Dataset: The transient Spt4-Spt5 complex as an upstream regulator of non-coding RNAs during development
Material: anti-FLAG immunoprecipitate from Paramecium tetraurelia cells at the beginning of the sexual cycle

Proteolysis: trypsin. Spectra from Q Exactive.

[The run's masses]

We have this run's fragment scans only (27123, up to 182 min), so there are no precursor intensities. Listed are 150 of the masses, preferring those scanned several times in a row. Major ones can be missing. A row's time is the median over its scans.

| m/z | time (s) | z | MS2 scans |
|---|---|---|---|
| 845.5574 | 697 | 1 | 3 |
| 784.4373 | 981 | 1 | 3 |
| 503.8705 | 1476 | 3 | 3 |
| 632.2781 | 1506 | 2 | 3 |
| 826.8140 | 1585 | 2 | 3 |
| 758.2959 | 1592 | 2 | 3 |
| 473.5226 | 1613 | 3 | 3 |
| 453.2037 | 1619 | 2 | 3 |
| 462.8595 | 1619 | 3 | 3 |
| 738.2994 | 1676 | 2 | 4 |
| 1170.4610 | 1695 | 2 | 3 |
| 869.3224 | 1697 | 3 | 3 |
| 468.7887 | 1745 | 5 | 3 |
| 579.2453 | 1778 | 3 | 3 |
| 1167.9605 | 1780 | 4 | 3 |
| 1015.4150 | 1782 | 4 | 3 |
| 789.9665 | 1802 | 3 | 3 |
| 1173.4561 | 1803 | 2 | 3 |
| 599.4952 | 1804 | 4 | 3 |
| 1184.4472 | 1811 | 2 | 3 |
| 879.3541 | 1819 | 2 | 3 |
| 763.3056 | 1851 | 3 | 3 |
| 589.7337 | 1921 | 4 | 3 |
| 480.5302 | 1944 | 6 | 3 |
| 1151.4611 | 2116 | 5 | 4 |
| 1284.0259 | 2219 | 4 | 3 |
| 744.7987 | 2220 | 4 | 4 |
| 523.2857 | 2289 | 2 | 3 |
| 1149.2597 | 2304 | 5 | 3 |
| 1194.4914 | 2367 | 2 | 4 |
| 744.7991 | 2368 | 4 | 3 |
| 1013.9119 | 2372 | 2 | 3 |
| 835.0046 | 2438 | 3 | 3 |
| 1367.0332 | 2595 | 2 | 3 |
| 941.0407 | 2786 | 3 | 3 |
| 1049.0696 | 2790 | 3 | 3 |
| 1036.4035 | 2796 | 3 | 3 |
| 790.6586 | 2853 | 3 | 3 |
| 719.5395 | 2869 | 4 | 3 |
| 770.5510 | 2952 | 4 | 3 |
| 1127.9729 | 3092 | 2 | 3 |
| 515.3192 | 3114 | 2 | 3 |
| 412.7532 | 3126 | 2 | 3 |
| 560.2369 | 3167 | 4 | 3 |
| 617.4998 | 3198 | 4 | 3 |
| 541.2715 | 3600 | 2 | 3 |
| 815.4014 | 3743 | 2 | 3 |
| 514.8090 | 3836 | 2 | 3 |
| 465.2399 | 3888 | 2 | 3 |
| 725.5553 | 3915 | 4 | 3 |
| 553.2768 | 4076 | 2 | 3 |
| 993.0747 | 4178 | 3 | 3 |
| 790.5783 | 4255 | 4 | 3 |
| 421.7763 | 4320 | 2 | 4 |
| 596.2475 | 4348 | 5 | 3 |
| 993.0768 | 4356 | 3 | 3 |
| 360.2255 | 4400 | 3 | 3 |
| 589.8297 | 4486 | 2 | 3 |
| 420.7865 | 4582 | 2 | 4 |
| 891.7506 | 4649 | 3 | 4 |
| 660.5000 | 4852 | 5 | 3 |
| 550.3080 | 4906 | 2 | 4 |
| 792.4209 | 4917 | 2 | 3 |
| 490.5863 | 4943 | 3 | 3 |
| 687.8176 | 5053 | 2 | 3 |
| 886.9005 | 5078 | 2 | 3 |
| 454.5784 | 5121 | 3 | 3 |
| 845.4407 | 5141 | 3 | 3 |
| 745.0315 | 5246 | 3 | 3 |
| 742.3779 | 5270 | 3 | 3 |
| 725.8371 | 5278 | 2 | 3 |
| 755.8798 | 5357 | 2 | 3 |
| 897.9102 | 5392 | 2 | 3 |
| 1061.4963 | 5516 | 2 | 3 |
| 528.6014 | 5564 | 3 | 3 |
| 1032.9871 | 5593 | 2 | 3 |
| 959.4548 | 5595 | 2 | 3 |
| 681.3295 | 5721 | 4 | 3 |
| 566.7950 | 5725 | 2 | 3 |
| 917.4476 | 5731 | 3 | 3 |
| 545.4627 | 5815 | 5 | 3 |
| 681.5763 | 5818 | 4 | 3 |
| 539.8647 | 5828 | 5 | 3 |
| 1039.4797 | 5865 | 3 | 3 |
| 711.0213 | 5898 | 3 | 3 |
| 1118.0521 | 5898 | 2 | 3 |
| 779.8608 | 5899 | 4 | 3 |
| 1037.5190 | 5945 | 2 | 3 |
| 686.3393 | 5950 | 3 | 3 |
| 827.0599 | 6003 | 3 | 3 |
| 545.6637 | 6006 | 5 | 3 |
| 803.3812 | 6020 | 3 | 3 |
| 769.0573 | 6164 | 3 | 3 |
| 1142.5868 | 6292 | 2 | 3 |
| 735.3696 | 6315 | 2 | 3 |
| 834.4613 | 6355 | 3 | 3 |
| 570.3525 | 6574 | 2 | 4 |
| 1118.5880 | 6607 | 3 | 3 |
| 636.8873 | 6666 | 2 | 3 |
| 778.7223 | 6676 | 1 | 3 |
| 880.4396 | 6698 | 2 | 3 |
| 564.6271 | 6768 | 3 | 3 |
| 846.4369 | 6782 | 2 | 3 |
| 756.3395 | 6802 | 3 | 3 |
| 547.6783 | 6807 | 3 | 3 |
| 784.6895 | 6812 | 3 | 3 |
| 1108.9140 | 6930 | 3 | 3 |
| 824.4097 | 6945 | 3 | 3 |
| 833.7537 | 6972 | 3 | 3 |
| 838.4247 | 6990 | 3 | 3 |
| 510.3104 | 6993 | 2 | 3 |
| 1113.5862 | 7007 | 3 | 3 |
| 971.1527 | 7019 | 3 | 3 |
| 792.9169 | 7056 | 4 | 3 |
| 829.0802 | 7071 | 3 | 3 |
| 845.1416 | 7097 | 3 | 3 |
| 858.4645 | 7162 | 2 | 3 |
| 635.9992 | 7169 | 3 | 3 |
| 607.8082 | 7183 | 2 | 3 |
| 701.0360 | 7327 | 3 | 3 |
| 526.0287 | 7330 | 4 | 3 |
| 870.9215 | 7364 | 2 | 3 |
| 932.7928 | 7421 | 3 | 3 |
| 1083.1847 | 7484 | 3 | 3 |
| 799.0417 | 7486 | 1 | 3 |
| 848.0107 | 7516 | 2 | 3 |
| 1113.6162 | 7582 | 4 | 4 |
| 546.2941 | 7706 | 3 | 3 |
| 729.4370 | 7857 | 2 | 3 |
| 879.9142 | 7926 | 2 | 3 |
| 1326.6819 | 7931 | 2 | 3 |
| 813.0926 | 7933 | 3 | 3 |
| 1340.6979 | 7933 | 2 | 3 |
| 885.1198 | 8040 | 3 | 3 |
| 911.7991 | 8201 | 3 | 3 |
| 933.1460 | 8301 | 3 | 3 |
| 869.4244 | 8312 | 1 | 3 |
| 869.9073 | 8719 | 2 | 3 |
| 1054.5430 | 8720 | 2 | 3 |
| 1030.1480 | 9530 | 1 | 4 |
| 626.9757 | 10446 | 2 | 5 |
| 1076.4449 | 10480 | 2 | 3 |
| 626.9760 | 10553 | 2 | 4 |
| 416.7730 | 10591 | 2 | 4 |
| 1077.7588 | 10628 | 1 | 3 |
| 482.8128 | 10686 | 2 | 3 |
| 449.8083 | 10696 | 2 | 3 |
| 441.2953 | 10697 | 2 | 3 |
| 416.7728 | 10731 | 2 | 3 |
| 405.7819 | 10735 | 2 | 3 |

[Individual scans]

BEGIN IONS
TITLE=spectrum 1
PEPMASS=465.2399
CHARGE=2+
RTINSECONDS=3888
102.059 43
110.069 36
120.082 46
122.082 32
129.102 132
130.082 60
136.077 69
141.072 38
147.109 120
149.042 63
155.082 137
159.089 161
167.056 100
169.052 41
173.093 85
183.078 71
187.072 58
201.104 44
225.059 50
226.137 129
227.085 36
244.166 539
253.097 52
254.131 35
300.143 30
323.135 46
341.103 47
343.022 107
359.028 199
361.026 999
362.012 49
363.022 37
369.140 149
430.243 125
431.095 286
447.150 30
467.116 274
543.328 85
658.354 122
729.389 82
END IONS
Fragment assignments: 129.102 -> y1-H2O; 159.089 -> immonium W; 173.093 -> a2; 183.078 -> b2-H2O; 244.166 -> y2; 369.140 -> b4-H2O; 430.243 -> y3; 543.328 -> y4; 658.354 -> y5; 729.389 -> y6
Putative IDs:
- EAADLWPK, 99%

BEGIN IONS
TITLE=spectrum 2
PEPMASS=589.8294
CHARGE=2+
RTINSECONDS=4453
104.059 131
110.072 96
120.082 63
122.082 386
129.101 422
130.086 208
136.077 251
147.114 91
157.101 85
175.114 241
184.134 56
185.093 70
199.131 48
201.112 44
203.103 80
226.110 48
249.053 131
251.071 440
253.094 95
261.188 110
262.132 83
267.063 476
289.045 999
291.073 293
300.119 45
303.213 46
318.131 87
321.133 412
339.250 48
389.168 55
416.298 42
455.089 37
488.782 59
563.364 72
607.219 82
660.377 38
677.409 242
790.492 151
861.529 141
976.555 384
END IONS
Fragment assignments: 120.082 -> immonium F; 185.093 -> b2-H2O; 203.103 -> b2; 300.119 -> b3-H2O; 303.213 -> y2; 318.131 -> b3; 389.168 -> b4; 416.298 -> y3; 488.782 -> y8^2; 563.364 -> y4; 660.377 -> y5-NH3; 677.409 -> y5; 790.492 -> y6; 861.529 -> y7; 976.555 -> y8
Putative IDs:
- TTDALNFLKR, 99%

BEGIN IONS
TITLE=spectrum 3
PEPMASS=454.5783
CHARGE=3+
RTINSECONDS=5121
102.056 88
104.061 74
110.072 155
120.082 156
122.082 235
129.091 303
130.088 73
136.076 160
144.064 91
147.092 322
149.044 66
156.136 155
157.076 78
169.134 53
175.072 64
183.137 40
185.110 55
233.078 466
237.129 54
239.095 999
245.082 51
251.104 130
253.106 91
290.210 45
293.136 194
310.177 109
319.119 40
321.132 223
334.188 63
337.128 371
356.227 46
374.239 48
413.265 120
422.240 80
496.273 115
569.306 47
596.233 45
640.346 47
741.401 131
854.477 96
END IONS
Fragment assignments: 110.072 -> immonium H; 120.082 -> immonium F; 130.088 -> y1-NH3; 175.072 -> b2; 422.240 -> y4; 496.273 -> y9^2; 569.306 -> y5; 640.346 -> y6; 741.401 -> y7; 854.477 -> y8
Putative IDs:
- SSPVHLTAFAGFK, 99%

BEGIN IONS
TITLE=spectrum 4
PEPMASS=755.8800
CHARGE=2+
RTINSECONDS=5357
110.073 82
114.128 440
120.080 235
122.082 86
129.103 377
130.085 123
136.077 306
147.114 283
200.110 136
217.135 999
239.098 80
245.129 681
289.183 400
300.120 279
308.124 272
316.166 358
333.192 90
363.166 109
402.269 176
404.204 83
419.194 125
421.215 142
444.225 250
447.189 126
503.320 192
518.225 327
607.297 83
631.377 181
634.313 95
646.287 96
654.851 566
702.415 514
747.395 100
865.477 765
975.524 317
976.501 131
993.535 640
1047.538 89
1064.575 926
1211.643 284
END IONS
Fragment assignments: 120.080 -> immonium F; 129.103 -> y1-H2O; 130.085 -> y1-NH3; 136.077 -> immonium Y; 147.114 -> y1; 217.135 -> int. PF-CO; 245.129 -> int. PF; 289.183 -> y3; 300.120 -> b3; 316.166 -> int. PFA; 363.166 -> int. AQY; 402.269 -> y4; 419.194 -> a4; 444.225 -> int. PFAQ; 447.189 -> b4; 503.320 -> y5; 518.225 -> b5; 631.377 -> y6; 646.287 -> b6; 654.851 -> y12^2; 702.415 -> y7; 865.477 -> y8; 975.524 -> y9-H2O; 976.501 -> y9-NH3; 993.535 -> y9; 1047.538 -> y10-NH3; 1064.575 -> y10; 1211.643 -> y11
Putative IDs:
- SDPFAQYAQTIAAK, 99%

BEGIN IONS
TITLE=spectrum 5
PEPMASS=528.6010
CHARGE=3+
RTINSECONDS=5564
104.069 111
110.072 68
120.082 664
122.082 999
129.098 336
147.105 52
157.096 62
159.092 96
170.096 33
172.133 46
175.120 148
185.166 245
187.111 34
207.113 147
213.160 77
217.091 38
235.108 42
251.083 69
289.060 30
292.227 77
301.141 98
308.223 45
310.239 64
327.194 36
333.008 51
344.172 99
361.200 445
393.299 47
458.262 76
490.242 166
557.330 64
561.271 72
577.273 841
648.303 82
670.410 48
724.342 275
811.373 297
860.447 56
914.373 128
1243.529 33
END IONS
Fragment assignments: 120.082 -> immonium F; 159.092 -> immonium W; 175.120 -> y1; 185.166 -> a2; 207.113 -> int. SF-CO; 213.160 -> b2; 235.108 -> int. SF; 327.194 -> b6-NH3^2; 344.172 -> y2-NH3; 361.200 -> y2; 458.262 -> int. IKTD; 490.242 -> y3; 557.330 -> b5; 577.273 -> y4; 670.410 -> b6; 724.342 -> y5; 811.373 -> y6; 860.447 -> b8; 914.373 -> y7; 1243.529 -> y10
Putative IDs:
- VIKTDLCSFSEWR, 99%

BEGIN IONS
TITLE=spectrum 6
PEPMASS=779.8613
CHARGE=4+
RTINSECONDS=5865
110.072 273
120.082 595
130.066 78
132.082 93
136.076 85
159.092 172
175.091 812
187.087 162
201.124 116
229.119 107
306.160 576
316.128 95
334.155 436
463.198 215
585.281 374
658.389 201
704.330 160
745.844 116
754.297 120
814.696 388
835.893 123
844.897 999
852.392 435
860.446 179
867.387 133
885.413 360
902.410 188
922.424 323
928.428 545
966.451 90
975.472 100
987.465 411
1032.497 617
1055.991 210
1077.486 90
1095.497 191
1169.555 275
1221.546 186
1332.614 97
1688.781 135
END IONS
Fragment assignments: 110.072 -> immonium H; 120.082 -> immonium F; 136.076 -> immonium Y; 159.092 -> immonium W; 201.124 -> int. IS; 229.119 -> int. EV; 306.160 -> a2; 316.128 -> int. WE; 334.155 -> b2; 463.198 -> b3; 585.281 -> y10^2; 658.389 -> y5; 704.330 -> y19^3; 745.844 -> y13^2; 814.696 -> y22^3; 835.893 -> y15-H2O^2; 844.897 -> y15^2; 852.392 -> y23^3; 860.446 -> y7; 885.413 -> y24^3; 902.410 -> y16^2; 928.428 -> y25^3; 975.472 -> y8; 987.465 -> y18^2; 1032.497 -> y9; 1055.991 -> y19^2; 1169.555 -> y10; 1221.546 -> y22^2; 1332.614 -> y11; 1688.781 -> y15
Putative IDs:
- FWEVISDEHGIDPTGTYHGDSDLQLER, 99%

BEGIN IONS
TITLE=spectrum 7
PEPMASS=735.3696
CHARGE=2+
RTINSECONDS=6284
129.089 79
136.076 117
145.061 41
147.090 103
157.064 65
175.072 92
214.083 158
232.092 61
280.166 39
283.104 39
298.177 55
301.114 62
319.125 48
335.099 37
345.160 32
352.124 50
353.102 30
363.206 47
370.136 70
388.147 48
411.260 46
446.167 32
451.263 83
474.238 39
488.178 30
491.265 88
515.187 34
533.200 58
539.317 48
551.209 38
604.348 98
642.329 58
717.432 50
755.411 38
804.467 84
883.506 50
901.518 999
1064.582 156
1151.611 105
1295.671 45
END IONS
Fragment assignments: 136.076 -> immonium Y; 145.061 -> int. SG; 175.072 -> b2; 214.083 -> b3-H2O; 232.092 -> b3; 280.166 -> int. PSL-H2O; 298.177 -> int. PSL; 301.114 -> b4-H2O; 319.125 -> b4; 345.160 -> int. LQC; 363.206 -> y3; 388.147 -> b5-H2O; 411.260 -> int. PSLL; 451.263 -> y8^2; 474.238 -> y4-NH3; 491.265 -> y4; 539.317 -> int. PSLLQ; 551.209 -> b6-H2O; 604.348 -> y5; 642.329 -> int. PSLLQC; 717.432 -> y6; 804.467 -> y7; 883.506 -> y8-H2O; 901.518 -> y8; 1064.582 -> y9; 1151.611 -> y10; 1295.671 -> y12
Putative IDs:
- SSGSSYPSLLQCLK, 99%

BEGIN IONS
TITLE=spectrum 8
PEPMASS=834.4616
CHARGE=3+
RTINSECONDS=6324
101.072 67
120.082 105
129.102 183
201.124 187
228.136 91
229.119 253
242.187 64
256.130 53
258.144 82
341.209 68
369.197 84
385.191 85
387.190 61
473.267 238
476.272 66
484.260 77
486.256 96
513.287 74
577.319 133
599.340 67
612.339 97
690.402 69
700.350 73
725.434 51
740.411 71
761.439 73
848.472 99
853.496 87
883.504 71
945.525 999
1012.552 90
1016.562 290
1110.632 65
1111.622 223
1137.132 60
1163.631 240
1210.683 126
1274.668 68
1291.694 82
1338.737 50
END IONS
Fragment assignments: 101.072 -> immonium Q; 120.082 -> immonium F; 129.102 -> y1-H2O; 201.124 -> a2; 228.136 -> int. VQ; 229.119 -> b2; 242.187 -> int. LK; 256.130 -> int. APS; 258.144 -> int. TGV; 385.191 -> int. PGMV; 387.190 -> b4; 473.267 -> y9^2; 476.272 -> y4; 484.260 -> int. PGMVV; 486.256 -> b5; 577.319 -> y5; 599.340 -> b6; 690.402 -> y6; 761.439 -> y7; 848.472 -> y8; 945.525 -> y9; 1012.552 -> b10; 1016.562 -> y10; 1111.622 -> b11; 1137.132 -> y22^2; 1163.631 -> y11; 1210.683 -> b12; 1274.668 -> y12-NH3; 1291.694 -> y12; 1338.737 -> b13
Putative IDs:
- VETGVLKPGMVVQFAPSAITTEVK, 99%

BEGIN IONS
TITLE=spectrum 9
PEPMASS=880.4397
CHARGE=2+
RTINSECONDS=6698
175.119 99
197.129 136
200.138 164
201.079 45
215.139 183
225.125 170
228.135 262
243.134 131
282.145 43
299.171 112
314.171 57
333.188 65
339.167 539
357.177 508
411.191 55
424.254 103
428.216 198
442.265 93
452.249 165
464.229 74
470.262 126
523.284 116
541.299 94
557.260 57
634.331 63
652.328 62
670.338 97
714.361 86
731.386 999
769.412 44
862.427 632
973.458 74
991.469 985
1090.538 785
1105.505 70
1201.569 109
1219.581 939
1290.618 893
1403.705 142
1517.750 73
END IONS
Fragment assignments: 175.119 -> y1; 200.138 -> int. IN-CO; 215.139 -> a2; 225.125 -> b2-H2O; 228.135 -> int. IN; 243.134 -> b2; 299.171 -> int. NLA; 314.171 -> int. LAE; 333.188 -> y3; 339.167 -> b3-H2O; 357.177 -> b3; 428.216 -> int. NLAE; 442.265 -> a4; 452.249 -> b4-H2O; 464.229 -> y4; 470.262 -> b4; 523.284 -> b5-H2O; 541.299 -> b5; 634.331 -> y6; 652.328 -> b6-H2O; 670.338 -> b6; 714.361 -> y7-NH3; 731.386 -> y7; 769.412 -> b7; 862.427 -> y8; 973.458 -> y9-H2O; 991.469 -> y9; 1090.538 -> y10; 1201.569 -> y11-H2O; 1219.581 -> y11; 1290.618 -> y12; 1403.705 -> y13; 1517.750 -> y14
Putative IDs:
- EINLAEVEMPGLMSAR, 99%

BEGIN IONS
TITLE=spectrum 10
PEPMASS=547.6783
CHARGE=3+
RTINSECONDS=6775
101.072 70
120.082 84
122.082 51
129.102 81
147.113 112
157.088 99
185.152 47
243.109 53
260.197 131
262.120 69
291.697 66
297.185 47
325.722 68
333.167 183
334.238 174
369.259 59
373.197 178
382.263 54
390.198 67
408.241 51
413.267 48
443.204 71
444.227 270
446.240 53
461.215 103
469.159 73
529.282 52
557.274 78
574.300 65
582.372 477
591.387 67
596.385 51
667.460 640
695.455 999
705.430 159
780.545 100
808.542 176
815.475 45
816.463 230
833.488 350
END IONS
Fragment assignments: 101.072 -> immonium Q; 120.082 -> immonium F; 129.102 -> y1-H2O; 147.113 -> y1; 243.109 -> int. QN; 260.197 -> y2; 262.120 -> int. NF; 369.259 -> b3; 446.240 -> int. NFAI; 461.215 -> int. QNFA; 582.372 -> b5; 591.387 -> y5; 667.460 -> a6; 695.455 -> b6; 705.430 -> y6; 780.545 -> a7; 808.542 -> b7; 816.463 -> y7-NH3; 833.488 -> y7
Putative IDs:
- VLRVNLIQNFAIIK, 99%

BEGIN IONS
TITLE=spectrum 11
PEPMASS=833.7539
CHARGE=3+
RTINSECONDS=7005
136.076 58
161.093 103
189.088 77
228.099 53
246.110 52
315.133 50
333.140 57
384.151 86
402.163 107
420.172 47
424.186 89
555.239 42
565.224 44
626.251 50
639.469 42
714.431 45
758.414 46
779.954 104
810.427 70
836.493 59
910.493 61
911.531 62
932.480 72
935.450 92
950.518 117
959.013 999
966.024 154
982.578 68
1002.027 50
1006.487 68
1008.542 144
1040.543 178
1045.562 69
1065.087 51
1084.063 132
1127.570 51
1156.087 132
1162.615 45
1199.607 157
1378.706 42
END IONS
Fragment assignments: 136.076 -> immonium Y; 161.093 -> int. TS-CO; 189.088 -> int. TS; 228.099 -> int. SGT-H2O; 246.110 -> int. SGT; 315.133 -> b4-H2O; 333.140 -> b4; 402.163 -> b5-H2O; 420.172 -> b5; 424.186 -> y4; 565.224 -> b6-H2O; 626.251 -> y6; 910.493 -> y17^2; 959.013 -> y18^2; 1040.543 -> y19^2; 1084.063 -> y20^2
Putative IDs:
- SSGTSYPDVLKCLKAPILSDSSCK, 90%

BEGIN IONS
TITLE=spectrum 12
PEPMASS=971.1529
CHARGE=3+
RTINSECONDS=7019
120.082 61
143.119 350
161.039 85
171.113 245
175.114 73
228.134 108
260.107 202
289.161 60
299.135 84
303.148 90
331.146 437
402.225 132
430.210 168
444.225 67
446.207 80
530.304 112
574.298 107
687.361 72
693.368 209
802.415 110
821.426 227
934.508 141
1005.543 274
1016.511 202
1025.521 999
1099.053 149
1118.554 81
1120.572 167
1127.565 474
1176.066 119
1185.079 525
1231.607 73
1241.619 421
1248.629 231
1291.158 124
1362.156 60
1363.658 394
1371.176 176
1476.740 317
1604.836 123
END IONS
Fragment assignments: 120.082 -> immonium F; 143.119 -> a2; 161.039 -> int. GC; 171.113 -> b2; 228.134 -> b3; 260.107 -> int. VGC; 289.161 -> y2; 299.135 -> int. PSN; 303.148 -> a4; 331.146 -> b4; 430.210 -> b5; 530.304 -> y4; 574.298 -> int. PSNFK; 693.368 -> y5; 821.426 -> y6; 934.508 -> y7; 1005.543 -> y8; 1016.511 -> y17-H2O^2; 1025.521 -> y17^2; 1099.053 -> y18^2; 1118.554 -> y19-H2O^2; 1120.572 -> y9; 1127.565 -> y19^2; 1176.066 -> y20-H2O^2; 1185.079 -> y20^2; 1231.607 -> y10-NH3; 1241.619 -> y21^2; 1248.629 -> y10; 1291.158 -> y22^2; 1362.156 -> y24-H2O^2; 1363.658 -> y11; 1371.176 -> y24^2; 1476.740 -> y12; 1604.836 -> y13
Putative IDs:
- AVGCVIDGFPSNFKIDQDALQYQLNR, 99%

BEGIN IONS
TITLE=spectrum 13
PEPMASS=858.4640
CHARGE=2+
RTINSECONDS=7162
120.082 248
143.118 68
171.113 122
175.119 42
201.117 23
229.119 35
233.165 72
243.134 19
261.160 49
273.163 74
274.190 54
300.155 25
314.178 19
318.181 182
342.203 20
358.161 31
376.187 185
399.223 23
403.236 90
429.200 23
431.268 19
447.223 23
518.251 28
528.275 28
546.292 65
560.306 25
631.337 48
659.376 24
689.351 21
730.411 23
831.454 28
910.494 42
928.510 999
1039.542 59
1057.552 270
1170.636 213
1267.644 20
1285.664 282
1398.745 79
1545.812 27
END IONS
Fragment assignments: 120.082 -> immonium F; 143.118 -> a2; 171.113 -> b2; 175.119 -> y1; 229.119 -> int. LD; 233.165 -> int. FL-CO; 243.134 -> int. LE; 261.160 -> int. FL; 274.190 -> y2; 318.181 -> b3; 342.203 -> int. LDL; 358.161 -> int. DLE; 376.187 -> int. FLD; 403.236 -> y3; 431.268 -> b4; 518.251 -> y4; 528.275 -> b5-H2O; 546.292 -> b5; 631.337 -> y5; 659.376 -> b6; 730.411 -> y6; 831.454 -> y7; 910.494 -> y8-H2O; 928.510 -> y8; 1039.542 -> y9-H2O; 1057.552 -> y9; 1170.636 -> y10; 1267.644 -> y11-H2O; 1285.664 -> y11; 1398.745 -> y12; 1545.812 -> y13
Putative IDs:
- AVFLDLEPTVIDEVR, 99%

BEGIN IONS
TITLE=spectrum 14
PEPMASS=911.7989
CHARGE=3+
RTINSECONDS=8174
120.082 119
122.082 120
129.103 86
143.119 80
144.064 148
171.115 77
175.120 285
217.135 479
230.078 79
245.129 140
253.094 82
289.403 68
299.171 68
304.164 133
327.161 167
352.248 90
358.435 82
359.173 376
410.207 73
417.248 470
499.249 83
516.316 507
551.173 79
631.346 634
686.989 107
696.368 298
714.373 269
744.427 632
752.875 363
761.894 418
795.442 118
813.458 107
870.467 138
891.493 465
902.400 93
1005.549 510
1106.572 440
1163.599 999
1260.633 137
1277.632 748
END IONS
Fragment assignments: 120.082 -> immonium F; 143.119 -> int. GL-CO; 171.115 -> int. GL; 175.120 -> y1; 217.135 -> int. PF-CO; 230.078 -> int. GGD; 245.129 -> int. PF; 299.171 -> b4; 304.164 -> y2; 359.173 -> int. PFN; 410.207 -> b5-NH3; 417.248 -> y3; 516.316 -> y4; 631.346 -> y5; 696.368 -> b8-H2O; 714.373 -> b8; 744.427 -> y6; 752.875 -> y13-NH3^2; 795.442 -> b9-H2O; 813.458 -> b9; 870.467 -> b10; 891.493 -> y7; 1005.549 -> y8; 1106.572 -> y9; 1163.599 -> y10; 1260.633 -> y11-NH3; 1277.632 -> y11
Putative IDs:
- AGLGQSTVVGIGGDPFNGTNFIDVLER, 99%

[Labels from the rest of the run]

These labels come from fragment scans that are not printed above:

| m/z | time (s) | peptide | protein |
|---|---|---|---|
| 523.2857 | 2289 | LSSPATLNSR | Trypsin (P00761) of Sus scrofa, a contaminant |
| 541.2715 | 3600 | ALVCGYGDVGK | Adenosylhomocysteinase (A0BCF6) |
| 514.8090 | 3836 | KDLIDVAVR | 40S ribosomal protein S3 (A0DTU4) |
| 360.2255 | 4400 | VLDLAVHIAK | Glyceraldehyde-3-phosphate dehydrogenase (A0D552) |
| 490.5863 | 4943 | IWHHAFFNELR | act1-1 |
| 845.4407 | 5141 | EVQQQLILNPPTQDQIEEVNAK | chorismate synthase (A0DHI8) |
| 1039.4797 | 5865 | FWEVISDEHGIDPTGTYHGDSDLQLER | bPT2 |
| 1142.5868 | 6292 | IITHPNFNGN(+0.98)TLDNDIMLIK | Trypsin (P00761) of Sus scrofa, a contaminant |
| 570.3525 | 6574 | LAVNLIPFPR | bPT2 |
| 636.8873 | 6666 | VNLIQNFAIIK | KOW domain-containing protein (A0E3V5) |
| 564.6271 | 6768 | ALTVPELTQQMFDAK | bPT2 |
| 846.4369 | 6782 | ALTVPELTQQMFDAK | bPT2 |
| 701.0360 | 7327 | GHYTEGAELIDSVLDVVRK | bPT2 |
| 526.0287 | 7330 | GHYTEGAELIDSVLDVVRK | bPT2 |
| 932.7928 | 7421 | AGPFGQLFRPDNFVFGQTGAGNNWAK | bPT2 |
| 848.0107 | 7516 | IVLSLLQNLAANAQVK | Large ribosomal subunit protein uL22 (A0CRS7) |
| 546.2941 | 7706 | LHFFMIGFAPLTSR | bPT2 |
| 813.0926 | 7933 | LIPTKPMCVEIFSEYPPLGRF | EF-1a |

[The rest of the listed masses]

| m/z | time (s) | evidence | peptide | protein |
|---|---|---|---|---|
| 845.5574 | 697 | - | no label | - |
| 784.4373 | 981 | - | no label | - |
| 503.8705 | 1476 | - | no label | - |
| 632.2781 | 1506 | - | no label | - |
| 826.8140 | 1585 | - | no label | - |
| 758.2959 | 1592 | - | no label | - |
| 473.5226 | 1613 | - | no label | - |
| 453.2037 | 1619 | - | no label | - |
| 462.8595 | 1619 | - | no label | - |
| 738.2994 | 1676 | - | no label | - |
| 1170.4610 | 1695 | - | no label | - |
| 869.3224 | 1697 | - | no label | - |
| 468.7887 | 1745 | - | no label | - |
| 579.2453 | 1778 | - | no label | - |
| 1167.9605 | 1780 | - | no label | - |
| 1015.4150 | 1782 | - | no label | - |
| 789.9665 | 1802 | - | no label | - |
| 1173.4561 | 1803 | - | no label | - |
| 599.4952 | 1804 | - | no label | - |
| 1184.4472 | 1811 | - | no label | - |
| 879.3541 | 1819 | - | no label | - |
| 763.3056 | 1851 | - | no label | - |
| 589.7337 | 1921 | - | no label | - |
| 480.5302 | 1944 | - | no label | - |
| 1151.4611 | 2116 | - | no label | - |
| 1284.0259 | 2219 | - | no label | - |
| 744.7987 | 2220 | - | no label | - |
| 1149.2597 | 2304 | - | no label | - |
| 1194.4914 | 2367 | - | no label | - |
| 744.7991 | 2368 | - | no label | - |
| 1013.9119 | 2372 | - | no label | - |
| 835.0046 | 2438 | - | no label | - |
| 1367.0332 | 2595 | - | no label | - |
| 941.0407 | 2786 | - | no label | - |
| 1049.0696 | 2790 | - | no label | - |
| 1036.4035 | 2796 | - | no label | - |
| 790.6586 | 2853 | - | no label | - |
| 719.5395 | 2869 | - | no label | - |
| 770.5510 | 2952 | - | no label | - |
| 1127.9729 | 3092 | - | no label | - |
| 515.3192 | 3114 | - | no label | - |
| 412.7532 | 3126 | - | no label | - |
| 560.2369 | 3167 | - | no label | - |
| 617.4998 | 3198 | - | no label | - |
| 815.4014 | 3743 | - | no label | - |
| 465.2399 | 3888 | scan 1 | EAADLWPK | Chromosome undetermined scaffold_10, whole genome shotgun sequence (A0BCY8) |
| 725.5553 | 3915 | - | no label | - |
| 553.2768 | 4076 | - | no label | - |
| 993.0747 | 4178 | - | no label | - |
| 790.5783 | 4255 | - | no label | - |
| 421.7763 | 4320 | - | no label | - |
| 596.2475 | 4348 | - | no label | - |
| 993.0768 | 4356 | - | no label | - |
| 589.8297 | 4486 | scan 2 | TTDALNFLKR | Large ribosomal subunit protein uL4 (Q3SEA6) |
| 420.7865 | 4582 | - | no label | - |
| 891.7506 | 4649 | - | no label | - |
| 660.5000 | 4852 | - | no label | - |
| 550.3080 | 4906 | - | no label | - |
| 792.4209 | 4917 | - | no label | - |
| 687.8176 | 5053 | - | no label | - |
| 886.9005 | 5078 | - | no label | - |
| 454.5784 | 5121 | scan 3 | SSPVHLTAFAGFK | Chromosome undetermined scaffold_10, whole genome shotgun sequence (A0BCG4) |
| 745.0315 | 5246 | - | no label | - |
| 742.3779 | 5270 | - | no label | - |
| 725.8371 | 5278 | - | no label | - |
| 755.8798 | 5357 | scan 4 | SDPFAQYAQTIAAK | KOW domain-containing protein (A0DIQ7) |
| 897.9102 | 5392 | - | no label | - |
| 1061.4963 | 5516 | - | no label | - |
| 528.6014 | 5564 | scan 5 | VIKTDLCSFSEWR | Large ribosomal subunit protein eL24-related N-terminal domain-containing protein (A0CFQ8) |
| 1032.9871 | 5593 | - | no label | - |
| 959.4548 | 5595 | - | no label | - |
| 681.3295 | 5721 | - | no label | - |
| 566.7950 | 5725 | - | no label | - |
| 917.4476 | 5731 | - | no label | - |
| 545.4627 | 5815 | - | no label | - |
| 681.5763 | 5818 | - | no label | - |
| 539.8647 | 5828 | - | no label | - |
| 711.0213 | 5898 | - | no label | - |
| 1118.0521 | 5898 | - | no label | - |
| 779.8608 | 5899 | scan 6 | FWEVISDEHGIDPTGTYHGDSDLQLER | bPT2 |
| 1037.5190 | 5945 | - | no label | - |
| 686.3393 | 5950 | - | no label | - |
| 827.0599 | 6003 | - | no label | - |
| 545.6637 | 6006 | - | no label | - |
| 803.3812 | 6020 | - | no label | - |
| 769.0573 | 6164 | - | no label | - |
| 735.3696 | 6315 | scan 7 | SSGSSYPSLLQCLK | Trypsin (P00761) of Sus scrofa, a contaminant |
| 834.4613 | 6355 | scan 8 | VETGVLKPGMVVQFAPSAITTEVK | EF-1a |
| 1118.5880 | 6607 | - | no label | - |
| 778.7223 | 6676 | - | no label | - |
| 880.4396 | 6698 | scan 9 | EINLAEVEMPGLMSAR | Adenosylhomocysteinase (A0BCF6) |
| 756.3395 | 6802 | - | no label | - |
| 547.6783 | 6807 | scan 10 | VLRVNLIQNFAIIK | KOW domain-containing protein (A0E3V5) |
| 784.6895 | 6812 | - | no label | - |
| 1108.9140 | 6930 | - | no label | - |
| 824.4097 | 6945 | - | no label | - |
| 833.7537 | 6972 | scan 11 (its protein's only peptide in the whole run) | SSGTSYPDVLKCLKAPILSDSSCK | PRSS1 of Bos taurus, a contaminant (rests on one peptide) |
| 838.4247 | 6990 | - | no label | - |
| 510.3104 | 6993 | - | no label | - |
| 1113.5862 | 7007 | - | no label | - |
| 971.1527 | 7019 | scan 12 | AVGCVIDGFPSNFKIDQDALQYQLNR | chorismate synthase (A0DHI8) |
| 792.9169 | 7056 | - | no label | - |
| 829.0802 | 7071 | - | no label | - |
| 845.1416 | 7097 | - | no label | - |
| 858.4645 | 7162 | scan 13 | AVFLDLEPTVIDEVR | alphaPT2 |
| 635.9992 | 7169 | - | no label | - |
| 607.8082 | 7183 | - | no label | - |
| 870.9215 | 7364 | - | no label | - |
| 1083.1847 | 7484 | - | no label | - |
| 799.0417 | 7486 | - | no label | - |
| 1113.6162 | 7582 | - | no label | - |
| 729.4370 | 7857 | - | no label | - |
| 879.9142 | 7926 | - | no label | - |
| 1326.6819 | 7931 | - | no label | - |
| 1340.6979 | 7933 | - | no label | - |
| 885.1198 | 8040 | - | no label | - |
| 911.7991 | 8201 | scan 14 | AGLGQSTVVGIGGDPFNGTNFIDVLER | Succinate--CoA ligase [ADP-forming] subunit alpha, mitochondrial (A0CWN3) |
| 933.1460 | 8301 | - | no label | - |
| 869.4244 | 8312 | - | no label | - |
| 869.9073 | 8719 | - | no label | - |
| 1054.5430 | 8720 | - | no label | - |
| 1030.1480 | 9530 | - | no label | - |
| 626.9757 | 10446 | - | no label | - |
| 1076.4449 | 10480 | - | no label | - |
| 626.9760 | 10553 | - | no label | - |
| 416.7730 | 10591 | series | likely an ethoxylated polymer, in a series with steps of C2H4O | - |
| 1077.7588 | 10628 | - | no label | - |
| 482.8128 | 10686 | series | likely an ethoxylated polymer, in a series with steps of C2H4O | - |
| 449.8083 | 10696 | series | likely an ethoxylated polymer, in a series with steps of C2H4O | - |
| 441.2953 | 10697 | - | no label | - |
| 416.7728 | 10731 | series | likely an ethoxylated polymer, in a series with steps of C2H4O | - |
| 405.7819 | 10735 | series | likely an ethoxylated polymer, in a series with steps of C2H4O | - |

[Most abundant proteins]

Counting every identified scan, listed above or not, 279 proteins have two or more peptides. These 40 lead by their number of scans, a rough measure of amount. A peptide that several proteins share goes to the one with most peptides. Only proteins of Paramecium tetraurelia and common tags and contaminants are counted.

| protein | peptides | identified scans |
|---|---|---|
| Trypsin (P00761, Sus scrofa), a common contaminant | 29 | 313 |
| KOW domain-containing protein (GSPATT00023145001, A0E3V5) | 47 | 99 |
| Tubulin beta chain (bPT2, P33188) | 35 | 97 |
| Histidine kinase/HSP90-like ATPase domain-containing protein (GSPATT00027802001, A0BE04) | 49 | 82 |
| Adenosylhomocysteinase (GSPATT00004317001, A0BCF6) | 40 | 80 |
| Actin 1 isoform 1 (act1-1, Q867E9) | 20 | 59 |
| Uncharacterized protein (GSPATT00010783001, A0CUZ8) | 43 | 55 |
| Uncharacterized protein (GSPATT00020752001, A0DVN2) | 35 | 55 |
| Elongation factor 1-alpha (EF-1a, Q9U9C6) | 23 | 52 |
| Tubulin alpha chain (alphaPT2, Q94713) | 24 | 48 |
| ATP synthase subunit alpha (GSPATT00039376001, A0DB02) | 26 | 45 |
| Glyceraldehyde-3-phosphate dehydrogenase (GSPATT00013616001, A0D552) | 24 | 39 |
| isoleucine--tRNA ligase (GSPATT00012890001, A0D2Y8) | 33 | 38 |
| Large ribosomal subunit protein uL4 (GSPATT00023827001, Q3SEA6) | 23 | 36 |
| phosphopyruvate hydratase (GSPATT00019191001, Q3SEA7) | 22 | 32 |
| Phosphoglycerate kinase (GSPATT00023302001, A0E4B1) | 20 | 30 |
| Major vault protein (GSPATT00038537001, A0CI16) | 23 | 28 |
| Small ribosomal subunit protein eS1 (GSPATT00035275001, A0C5S9) | 20 | 27 |
| Chromosome undetermined scaffold_10, whole genome shotgun sequence (GSPATT00004325001, A0BCG4) | 17 | 27 |
| Isocitrate dehydrogenase [NADP] (GSPATT00005218001, A0BPK2) | 21 | 26 |
| 60S ribosomal protein L7a (GSPATT00009683001, A0CRF1) | 17 | 26 |
| Small ribosomal subunit protein uS5 (GSPATT00029722001, A0BKM4) | 18 | 25 |
| Tr-type G domain-containing protein (GSPATT00037624001, A0CEH0) | 19 | 23 |
| Chromosome undetermined scaffold_33, whole genome shotgun sequence (Hsp70Pt01, Q3SD87) | 19 | 23 |
| 40S ribosomal protein S3 (GSPATT00020144001, A0DTU4) | 13 | 23 |
| Citrate synthase (GSPATT00003286001, A0DZ50) | 12 | 23 |
| chorismate synthase (GSPATT00016892001, A0DHI8) | 11 | 23 |
| Uncharacterized protein (GSPATT00014527001, A0D964) | 16 | 21 |
| Chromosome undetermined scaffold_130, whole genome shotgun sequence (GSPATT00025115001, A0BVS2) | 11 | 21 |
| Large ribosomal subunit protein uL30B (Rpl7-2, A0BD73) (or a close relative) | 17 | 20 |
| Uncharacterized protein (GSPATT00017030001, A0DHZ2) | 16 | 20 |
| 40S ribosomal protein S19 (GSPATT00007529001, A0CH22) | 14 | 20 |
| Chromosome undetermined scaffold_171, whole genome shotgun sequence (GSPATT00019317001, A0CEI7) | 12 | 20 |
| Succinate--CoA ligase [ADP-forming] subunit alpha, mitochondrial (GSPATT00001403001, A0CWN3) | 11 | 20 |
| Ribosomal protein (GSPATT00038894001, A0CRX7) | 11 | 20 |
| Small ribosomal subunit protein uS4 (GSPATT00000232001, Q6BFU7) | 15 | 19 |
| 40S ribosomal protein S8 (GSPATT00000925001, A0CK95) | 14 | 18 |
| MmgE/PrpD N-terminal domain-containing protein (GSPATT00022808001, A0E2W9) | 13 | 18 |
| 60S ribosomal protein L13a (GSPATT00029718001, A0BKM0) | 11 | 18 |
| Small ribosomal subunit protein uS17 N-terminal domain-containing protein (GSPATT00032470001, A0BVQ1) | 10 | 18 |